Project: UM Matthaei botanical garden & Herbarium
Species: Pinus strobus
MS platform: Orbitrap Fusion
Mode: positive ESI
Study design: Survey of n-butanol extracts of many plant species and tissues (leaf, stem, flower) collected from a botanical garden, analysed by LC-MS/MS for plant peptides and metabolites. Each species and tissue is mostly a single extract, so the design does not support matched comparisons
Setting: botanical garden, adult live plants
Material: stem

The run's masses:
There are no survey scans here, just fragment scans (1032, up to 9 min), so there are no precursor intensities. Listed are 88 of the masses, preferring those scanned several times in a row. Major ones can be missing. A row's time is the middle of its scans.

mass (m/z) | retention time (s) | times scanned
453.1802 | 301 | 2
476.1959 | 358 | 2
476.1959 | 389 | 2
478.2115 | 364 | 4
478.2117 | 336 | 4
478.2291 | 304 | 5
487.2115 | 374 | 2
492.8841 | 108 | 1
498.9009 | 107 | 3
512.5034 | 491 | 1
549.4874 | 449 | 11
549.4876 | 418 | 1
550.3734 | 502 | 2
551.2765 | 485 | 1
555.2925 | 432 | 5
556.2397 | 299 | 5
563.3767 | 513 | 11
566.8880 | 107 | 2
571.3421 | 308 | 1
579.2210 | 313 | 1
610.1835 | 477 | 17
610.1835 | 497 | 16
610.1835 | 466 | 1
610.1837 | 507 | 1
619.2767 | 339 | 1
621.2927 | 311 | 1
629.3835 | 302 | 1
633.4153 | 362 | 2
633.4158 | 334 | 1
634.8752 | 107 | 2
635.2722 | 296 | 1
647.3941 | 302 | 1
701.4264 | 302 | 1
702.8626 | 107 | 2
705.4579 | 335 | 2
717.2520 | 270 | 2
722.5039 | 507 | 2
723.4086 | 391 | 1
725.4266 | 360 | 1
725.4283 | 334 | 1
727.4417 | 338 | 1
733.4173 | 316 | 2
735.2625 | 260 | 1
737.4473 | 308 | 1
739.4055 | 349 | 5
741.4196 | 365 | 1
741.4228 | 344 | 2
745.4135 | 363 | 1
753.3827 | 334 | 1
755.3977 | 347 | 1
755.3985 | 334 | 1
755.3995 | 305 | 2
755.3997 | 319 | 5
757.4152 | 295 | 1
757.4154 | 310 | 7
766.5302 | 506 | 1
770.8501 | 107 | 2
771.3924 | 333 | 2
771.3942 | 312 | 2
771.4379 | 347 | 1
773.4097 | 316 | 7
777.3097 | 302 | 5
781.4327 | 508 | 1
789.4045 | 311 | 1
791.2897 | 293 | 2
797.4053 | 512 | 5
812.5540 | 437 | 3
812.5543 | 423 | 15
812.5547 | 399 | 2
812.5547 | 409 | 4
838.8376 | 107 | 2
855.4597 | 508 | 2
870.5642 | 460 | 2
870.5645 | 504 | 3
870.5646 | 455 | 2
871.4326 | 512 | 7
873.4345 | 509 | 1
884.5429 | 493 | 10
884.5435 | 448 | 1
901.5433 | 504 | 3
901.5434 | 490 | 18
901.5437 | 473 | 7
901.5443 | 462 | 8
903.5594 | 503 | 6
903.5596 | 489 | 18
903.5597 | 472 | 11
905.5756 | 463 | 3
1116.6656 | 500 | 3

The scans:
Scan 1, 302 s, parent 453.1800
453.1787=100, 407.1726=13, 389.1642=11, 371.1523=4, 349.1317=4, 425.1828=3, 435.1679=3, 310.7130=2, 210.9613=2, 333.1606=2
Ion C20H29N4O6S+, likely [M+H]+ of C20H28N4O6S; structure open. Likely class: Polypeptides. This scan alone may not settle the call.
Peak formulas, by exact mass: 453.1787 precursor; 435.1679 C20H27N4O5S+; 389.1642 C19H25N4O3S+
Chance of each structure for C20H28N4O6S [M+H]+: CSCCC(NC(C)=O)C(=O)NC(CC(N)=O)C(=O)NC(Cc1ccccc1)C(=O)O (in silico) 0.19; not listed 0.81

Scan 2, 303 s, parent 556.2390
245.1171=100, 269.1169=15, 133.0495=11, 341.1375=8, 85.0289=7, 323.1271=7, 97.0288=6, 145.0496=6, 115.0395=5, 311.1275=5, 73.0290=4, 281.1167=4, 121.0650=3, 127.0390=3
Ion C26H38NO12+, likely [M+NH4]+ of C26H34O12; structure open. Likely class: Stilbenes.
Peak formulas, by exact mass: 269.1169 C17H17O3+; 245.1171 C15H17O3+; 145.0496 C6H9O4+; 133.0495 C5H9O4+; 115.0395 C5H7O3+; 97.0288 C5H5O2+; 85.0289 C4H5O2+; 73.0290 C3H5O2+

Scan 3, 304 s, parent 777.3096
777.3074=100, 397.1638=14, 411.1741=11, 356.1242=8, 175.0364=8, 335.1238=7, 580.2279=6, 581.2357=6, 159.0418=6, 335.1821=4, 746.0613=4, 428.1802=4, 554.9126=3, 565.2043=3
Ion C40H50NaO14+, likely [M+Na]+ of C40H50O14; structure open.
Peak formulas, by exact mass: 777.3074 precursor; 565.2043 C29H34NaO10+; 428.1802 C22H29NaO7+•; 335.1821 C17H28NaO5+; 175.0364 C8H8NaO3+; 159.0418 C8H8NaO2+
Chance of each structure for C40H50O14 [M+Na]+: COc1cc(C(O)C(CO)Oc2ccc(CC(CO)C(CO)Cc3ccc(OC(CO)C(O)c4ccc(O)c(OC)c4)c(OC)c3)cc2OC)ccc1O 0.45; COc1cc(C(O)C(CO)Oc2c(OC)cc(C(C)C(C)c3cc(OC)c(OC(CO)C(O)c4ccc(O)c(OC)c4)c(OC)c3)cc2OC)ccc1O (in silico) 0.03; not listed 0.52

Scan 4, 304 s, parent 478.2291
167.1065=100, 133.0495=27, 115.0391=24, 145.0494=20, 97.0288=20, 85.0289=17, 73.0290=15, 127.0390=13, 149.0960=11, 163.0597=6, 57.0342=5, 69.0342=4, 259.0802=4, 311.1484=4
Level 3: related to the [M+NH4]+ ion of jasminoside R, CC1=C(C(=O)OC2OC(COC3OC(CO)C(O)C(O)C3O)C(O)C(O)C2O)C(C)(C)CC=C1, with -CH2O (-30.0106 Da). That gives C21H32O11 ([M+NH4]+). The link is tentative.
Peak formulas, by exact mass: 311.1484 C16H23O6+; 259.0802 C11H15O7+; 167.1065 C10H15O2+; 163.0597 C6H11O5+; 149.0960 C10H13O+; 145.0494 C6H9O4+; 133.0495 C5H9O4+; 127.0390 C6H7O3+; 115.0391 C5H7O3+; 97.0288 C5H5O2+; 85.0289 C4H5O2+; 73.0290 C3H5O2+; 69.0342 C4H5O+; 57.0342 C3H5O+

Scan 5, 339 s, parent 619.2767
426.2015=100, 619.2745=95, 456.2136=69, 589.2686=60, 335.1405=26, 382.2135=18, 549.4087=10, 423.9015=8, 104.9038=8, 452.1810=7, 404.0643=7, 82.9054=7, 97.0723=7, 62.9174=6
Ion C33H39N4O8+, likely [M+H]+ of C33H38N4O8; structure open. This scan alone may not settle the call.
Peak formulas, by exact mass: 619.2745 precursor; 589.2686 C32H37N4O7+; 456.2136 C24H30N3O6+; 452.1810 C24H26N3O6+; 426.2015 C23H28N3O5+; 382.2135 C22H28N3O3+; 335.1405 C20H19N2O3+

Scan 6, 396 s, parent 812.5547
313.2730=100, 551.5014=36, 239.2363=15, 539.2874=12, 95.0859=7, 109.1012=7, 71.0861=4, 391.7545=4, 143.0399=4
Fragments are those of a sulfoquinovosyldiacylglycerol. Mass fits SQDG 16:0_16:0, C41H78O12S, as [M+NH4]+.
Peak formulas, by exact mass: 551.5014 C35H67O4+; 539.2874 C25H47O10S+; 313.2730 C19H37O3+; 239.2363 C16H31O+; 109.1012 C8H13+; 95.0859 C7H11+; 71.0861 C5H11+

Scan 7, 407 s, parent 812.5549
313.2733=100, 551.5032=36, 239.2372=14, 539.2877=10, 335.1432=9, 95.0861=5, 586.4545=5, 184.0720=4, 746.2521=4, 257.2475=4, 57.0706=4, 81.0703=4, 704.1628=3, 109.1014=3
Lipid: SQDG 16:0_16:0 (C41H78O12S, [M+NH4]+). The spectrum gives chain length, not branching or attachment site.
Peak formulas, by exact mass: 551.5032 C35H67O4+; 539.2877 C25H47O10S+; 313.2733 C19H37O3+; 239.2372 C16H31O+; 95.0861 C7H11+

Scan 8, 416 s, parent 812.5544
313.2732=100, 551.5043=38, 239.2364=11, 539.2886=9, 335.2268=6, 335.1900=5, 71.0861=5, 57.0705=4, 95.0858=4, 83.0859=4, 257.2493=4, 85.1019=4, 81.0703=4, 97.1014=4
[M+NH4]+ of SQDG 16:0_16:0, C41H78O12S (rule-based lipid annotation). Branching and the place of the chain on the backbone are not determined.
Peak formulas, by exact mass: 551.5043 C35H67O4+; 539.2886 C25H47O10S+; 335.2268 C17H35O4S+; 335.1900 C16H31O5S+; 313.2732 C19H37O3+; 239.2364 C16H31O+; 71.0861 C5H11+; 57.0705 C4H9+

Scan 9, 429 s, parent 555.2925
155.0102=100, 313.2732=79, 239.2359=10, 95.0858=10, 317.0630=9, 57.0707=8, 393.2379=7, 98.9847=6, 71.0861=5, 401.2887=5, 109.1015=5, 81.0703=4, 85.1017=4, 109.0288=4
Tentatively the lipid LPI 16:0 (C25H49O12P, [M+H-H2O]+).
Peak formulas, by exact mass: 401.2887 C22H41O6+; 317.0630 C9H18O10P+; 313.2732 C19H37O3+; 155.0102 C3H8O5P+; 109.1015 C8H13+; 98.9847 H4O4P+; 95.0858 C7H11+; 85.1017 C6H13+; 81.0703 C6H9+; 71.0861 C5H11+; 57.0707 C4H9+

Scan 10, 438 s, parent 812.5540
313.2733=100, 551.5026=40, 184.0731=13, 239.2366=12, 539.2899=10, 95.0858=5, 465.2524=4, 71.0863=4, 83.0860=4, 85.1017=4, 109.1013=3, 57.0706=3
sulfoquinovosyldiacylglycerol; SQDG 16:0_16:0; C41H78O12S; [M+NH4]+. The spectrum gives chain length, not branching or attachment site.
Peak formulas, by exact mass: 551.5026 C35H67O4+; 539.2899 C25H47O10S+; 313.2733 C19H37O3+; 239.2366 C16H31O+; 95.0858 C7H11+

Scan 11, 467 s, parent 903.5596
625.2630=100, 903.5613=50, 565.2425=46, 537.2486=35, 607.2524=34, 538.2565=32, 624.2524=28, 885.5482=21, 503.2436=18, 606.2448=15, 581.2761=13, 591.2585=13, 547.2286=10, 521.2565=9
[M+H]+ of C55H74N4O7; a weak lead is C=Cc1c(C)c2cc3nc(c4c5nc(cc6[nH]c(cc1[nH]2)c(C)c6CC)C(C)=C5C(=O)OC4(O)C(=O)OC)C(CCC(=O)OCC=C(C)CCCC(C)CCCC(C)CCCC(C)C)C3C or something close to it. Likely class: Tetrapyrroles and derivatives.
Peak formulas, by exact mass: 903.5613 precursor; 625.2630 C35H37N4O7+; 606.2448 C35H34N4O6+•; 591.2585 C35H35N4O5+; 581.2761 C34H37N4O5+; 565.2425 C33H33N4O5+; 537.2486 C32H33N4O4+

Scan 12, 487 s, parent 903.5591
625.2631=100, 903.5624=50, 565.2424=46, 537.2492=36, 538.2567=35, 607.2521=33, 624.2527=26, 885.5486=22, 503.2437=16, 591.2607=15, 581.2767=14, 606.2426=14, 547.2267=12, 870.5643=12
[M+H]+ of C55H74N4O7; a weak lead is C=Cc1c(C)c2cc3nc(c4c5nc(cc6[nH]c(cc1[nH]2)c(C)c6CC)C(C)=C5C(=O)OC4(O)C(=O)OC)C(CCC(=O)OCC=C(C)CCCC(C)CCCC(C)CCCC(C)C)C3C or something close to it. Likely class: Tetrapyrroles and derivatives.
Peak formulas, by exact mass: 903.5624 precursor; 625.2631 C35H37N4O7+; 591.2607 C35H35N4O5+; 581.2767 C34H37N4O5+; 565.2424 C33H33N4O5+; 537.2492 C32H33N4O4+

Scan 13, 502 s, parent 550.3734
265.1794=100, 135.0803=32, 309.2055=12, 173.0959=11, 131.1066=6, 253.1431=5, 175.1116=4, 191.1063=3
[M+NH4]+ of C31H48O7; best candidate, uncertain: CCCCOCCOCC(O)COc1ccc(C(C)(C)c2ccc(OCC(O)COCCCC)cc2)cc1. Likely class: Benzene and substituted derivatives.
Peak formulas, by exact mass: 309.2055 C18H29O4+; 265.1794 C16H25O3+; 253.1431 C14H21O4+; 173.0959 C12H13O+; 135.0803 C9H11O+; 131.1066 C7H15O2+
Chance of each structure for C31H48O7 [M+NH4]+: CCCCOCCOCC(O)COc1ccc(C(C)(C)c2ccc(OCC(O)COCCCC)cc2)cc1 0.65; CC(C)COCCOCC(O)COc1ccc(C(C)(C)c2ccc(OCC(O)COCC(C)C)cc2)cc1 (in silico) 0.03; not listed 0.32

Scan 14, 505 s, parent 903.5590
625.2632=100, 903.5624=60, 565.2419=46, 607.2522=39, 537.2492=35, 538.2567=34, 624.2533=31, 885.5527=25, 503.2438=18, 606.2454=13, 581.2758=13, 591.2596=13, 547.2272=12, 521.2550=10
[M+H]+ of C55H74N4O7; a weak lead is C=Cc1c(C)c2cc3nc(c4c5nc(cc6[nH]c(cc1[nH]2)c(C)c6CC)C(C)=C5C(=O)OC4(O)C(=O)OC)C(CCC(=O)OCC=C(C)CCCC(C)CCCC(C)CCCC(C)C)C3C or something close to it. Likely class: Tetrapyrroles and derivatives.
Peak formulas, by exact mass: 903.5624 precursor; 885.5527 C55H73N4O6+; 625.2632 C35H37N4O7+; 606.2454 C35H34N4O6+•; 591.2596 C35H35N4O5+; 581.2758 C34H37N4O5+; 537.2492 C32H33N4O4+

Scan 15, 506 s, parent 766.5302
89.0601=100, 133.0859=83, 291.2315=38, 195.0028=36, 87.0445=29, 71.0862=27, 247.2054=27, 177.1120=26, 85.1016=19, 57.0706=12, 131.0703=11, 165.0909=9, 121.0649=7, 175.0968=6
[M+NH4]+ of C39H72O13; a weak lead is CCCCCCCCCc1ccc(OCCOCCOCCOCCOCCOCCOCCOCCOCCOCCOCCOCCO)cc1 or something close to it.
Peak formulas, by exact mass: 291.2315 C19H31O2+; 247.2054 C17H27O+; 177.1120 C8H17O4+; 175.0968 C8H15O4+; 165.0909 C10H13O2+; 133.0859 C6H13O3+; 131.0703 C6H11O3+; 121.0649 C8H9O+; 89.0601 C4H9O2+; 87.0445 C4H7O2+; 85.1016 C6H13+; 71.0862 C5H11+; 57.0706 C4H9+
Chance of each structure for C39H72O13 [M+NH4]+: CCCCCCCCCc1ccc(OCCOCCOCCOCCOCCOCCOCCOCCOCCOCCOCCOCCO)cc1 0.33; CCCCCCC(C)(C)c1ccc(OCCOCCOCCOCCOCCOCCOCCOCCOCCOCCOCCOCCO)cc1 0.04; not listed 0.63

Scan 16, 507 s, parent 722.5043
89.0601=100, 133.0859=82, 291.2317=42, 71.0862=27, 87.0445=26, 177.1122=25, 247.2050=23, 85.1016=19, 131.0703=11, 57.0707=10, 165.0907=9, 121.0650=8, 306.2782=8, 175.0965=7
[M+NH4]+ of C37H68O12; a weak lead is CCCCCCCCCc1ccc(OCCOCCOCCOCCOCCOCCOCCOCCOCCOCCOCCO)cc1 or something close to it. Likely class: Phenol ethers.
Peak formulas, by exact mass: 306.2782 C20H36NO+; 291.2317 C19H31O2+; 247.2050 C17H27O+; 177.1122 C8H17O4+; 175.0965 C8H15O4+; 165.0907 C10H13O2+; 133.0859 C6H13O3+; 131.0703 C6H11O3+; 121.0650 C8H9O+; 89.0601 C4H9O2+; 87.0445 C4H7O2+; 85.1016 C6H13+; 71.0862 C5H11+; 57.0707 C4H9+
Chance of each structure for C37H68O12 [M+NH4]+: CCCCCCCCCc1ccc(OCCOCCOCCOCCOCCOCCOCCOCCOCCOCCOCCO)cc1 0.37; CCCCCCC(C)(C)c1ccc(OCCOCCOCCOCCOCCOCCOCCOCCOCCOCCOCCO)cc1 0.11; CCC(C)CCC(CC)c1ccc(OCCOCCOCCOCCOCCOCCOCCOCCOCCOCCOCCO)cc1 0.06; not listed 0.46

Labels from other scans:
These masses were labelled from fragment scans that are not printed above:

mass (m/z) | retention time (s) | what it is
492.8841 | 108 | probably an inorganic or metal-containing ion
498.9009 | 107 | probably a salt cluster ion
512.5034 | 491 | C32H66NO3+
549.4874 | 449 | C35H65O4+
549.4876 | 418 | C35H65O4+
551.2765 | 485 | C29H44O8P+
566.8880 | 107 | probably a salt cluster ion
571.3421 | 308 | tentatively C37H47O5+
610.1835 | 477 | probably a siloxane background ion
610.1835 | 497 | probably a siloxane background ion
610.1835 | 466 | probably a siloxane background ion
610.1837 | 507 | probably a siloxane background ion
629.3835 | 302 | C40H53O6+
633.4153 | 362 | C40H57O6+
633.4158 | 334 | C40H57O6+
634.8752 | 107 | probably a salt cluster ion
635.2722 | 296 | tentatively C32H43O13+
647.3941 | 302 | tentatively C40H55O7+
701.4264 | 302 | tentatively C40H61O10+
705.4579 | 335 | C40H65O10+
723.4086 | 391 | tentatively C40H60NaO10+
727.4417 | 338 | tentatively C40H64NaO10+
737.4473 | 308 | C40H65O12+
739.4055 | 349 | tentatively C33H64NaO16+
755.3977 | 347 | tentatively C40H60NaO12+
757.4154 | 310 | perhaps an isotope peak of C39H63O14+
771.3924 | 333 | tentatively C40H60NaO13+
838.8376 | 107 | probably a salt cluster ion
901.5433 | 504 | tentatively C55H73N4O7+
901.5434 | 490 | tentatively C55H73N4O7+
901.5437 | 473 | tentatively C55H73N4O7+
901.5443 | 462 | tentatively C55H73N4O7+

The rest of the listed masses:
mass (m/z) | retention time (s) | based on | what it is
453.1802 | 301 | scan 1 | probably C20H28N4O6S [M+H]+
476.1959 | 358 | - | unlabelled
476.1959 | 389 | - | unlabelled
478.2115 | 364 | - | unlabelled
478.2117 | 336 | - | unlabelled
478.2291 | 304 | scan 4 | probably C21H32O11 [M+NH4]+
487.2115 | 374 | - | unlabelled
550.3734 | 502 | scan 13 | tentatively CCCCOCCOCC(O)COc1ccc(C(C)(C)c2ccc(OCC(O)COCCCC)cc2)cc1, C31H48O7 [M+NH4]+, usually a lab contaminant
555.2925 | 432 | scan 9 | tentatively LPI 16:0, C25H49O12P [M+H-H2O]+
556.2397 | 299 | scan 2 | probably C26H34O12 [M+NH4]+
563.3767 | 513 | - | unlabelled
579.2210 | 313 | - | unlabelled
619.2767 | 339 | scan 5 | probably C33H38N4O8 [M+H]+
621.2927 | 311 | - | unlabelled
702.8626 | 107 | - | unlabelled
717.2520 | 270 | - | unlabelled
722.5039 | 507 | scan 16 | tentatively CCCCCCCCCc1ccc(OCCOCCOCCOCCOCCOCCOCCOCCOCCOCCOCCO)cc1 or an isomer, C37H68O12 [M+NH4]+, usually a lab contaminant
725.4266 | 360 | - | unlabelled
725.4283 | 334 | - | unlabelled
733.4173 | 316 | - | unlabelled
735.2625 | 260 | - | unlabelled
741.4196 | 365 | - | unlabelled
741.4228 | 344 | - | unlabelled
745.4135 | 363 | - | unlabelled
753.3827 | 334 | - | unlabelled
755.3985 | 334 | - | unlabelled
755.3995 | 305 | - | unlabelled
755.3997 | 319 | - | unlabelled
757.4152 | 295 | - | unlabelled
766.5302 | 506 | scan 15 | tentatively CCCCCCCCCc1ccc(OCCOCCOCCOCCOCCOCCOCCOCCOCCOCCOCCOCCO)cc1 or an isomer, C39H72O13 [M+NH4]+, usually a lab contaminant
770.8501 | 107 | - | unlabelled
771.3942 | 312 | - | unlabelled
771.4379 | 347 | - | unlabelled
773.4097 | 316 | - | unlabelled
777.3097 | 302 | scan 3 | probably C40H50O14 [M+Na]+
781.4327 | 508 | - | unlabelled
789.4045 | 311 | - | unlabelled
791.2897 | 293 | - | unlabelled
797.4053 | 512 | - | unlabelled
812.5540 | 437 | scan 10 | SQDG 16:0_16:0, C41H78O12S [M+NH4]+
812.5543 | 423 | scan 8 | SQDG 16:0_16:0, C41H78O12S [M+NH4]+
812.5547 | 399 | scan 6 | SQDG 16:0_16:0, C41H78O12S [M+NH4]+
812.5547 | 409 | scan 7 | SQDG 16:0_16:0, C41H78O12S [M+NH4]+
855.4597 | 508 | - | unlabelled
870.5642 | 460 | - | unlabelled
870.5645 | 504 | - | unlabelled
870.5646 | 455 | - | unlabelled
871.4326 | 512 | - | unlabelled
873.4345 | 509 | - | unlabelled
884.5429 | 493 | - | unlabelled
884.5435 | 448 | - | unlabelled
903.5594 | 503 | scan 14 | tentatively C=Cc1c(C)c2cc3nc(c4c5nc(cc6[nH]c(cc1[nH]2)c(C)c6CC)C(C)=C5C(=O)OC4(O)C(=O)OC)C(CCC(=O)OCC=C(C)CCCC(C)CCCC(C)CCCC(C)C)C3C or an isomer, C55H74N4O7 [M+H]+
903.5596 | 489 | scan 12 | tentatively C=Cc1c(C)c2cc3nc(c4c5nc(cc6[nH]c(cc1[nH]2)c(C)c6CC)C(C)=C5C(=O)OC4(O)C(=O)OC)C(CCC(=O)OCC=C(C)CCCC(C)CCCC(C)CCCC(C)C)C3C or an isomer, C55H74N4O7 [M+H]+
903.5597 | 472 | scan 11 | tentatively C=Cc1c(C)c2cc3nc(c4c5nc(cc6[nH]c(cc1[nH]2)c(C)c6CC)C(C)=C5C(=O)OC4(O)C(=O)OC)C(CCC(=O)OCC=C(C)CCCC(C)CCCC(C)CCCC(C)C)C3C or an isomer, C55H74N4O7 [M+H]+
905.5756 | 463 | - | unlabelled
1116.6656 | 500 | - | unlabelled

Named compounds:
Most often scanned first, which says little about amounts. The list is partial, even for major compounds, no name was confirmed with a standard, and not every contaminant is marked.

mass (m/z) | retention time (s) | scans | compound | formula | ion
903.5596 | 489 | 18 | tentatively C=Cc1c(C)c2cc3nc(c4c5nc(cc6[nH]c(cc1[nH]2)c(C)c6CC)C(C)=C5C(=O)OC4(O)C(=O)OC)C(CCC(=O)OCC=C(C)CCCC(C)CCCC(C)CCCC(C)C)C3C or an isomer | C55H74N4O7 | [M+H]+
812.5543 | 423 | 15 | SQDG 16:0_16:0 | C41H78O12S | [M+NH4]+
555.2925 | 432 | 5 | tentatively LPI 16:0 | C25H49O12P | [M+H-H2O]+
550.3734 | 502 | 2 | tentatively CCCCOCCOCC(O)COc1ccc(C(C)(C)c2ccc(OCC(O)COCCCC)cc2)cc1, usually a lab contaminant | C31H48O7 | [M+NH4]+
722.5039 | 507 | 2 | tentatively CCCCCCCCCc1ccc(OCCOCCOCCOCCOCCOCCOCCOCCOCCOCCOCCO)cc1 or an isomer, usually a lab contaminant | C37H68O12 | [M+NH4]+
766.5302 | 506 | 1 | tentatively CCCCCCCCCc1ccc(OCCOCCOCCOCCOCCOCCOCCOCCOCCOCCOCCOCCO)cc1 or an isomer, usually a lab contaminant | C39H72O13 | [M+NH4]+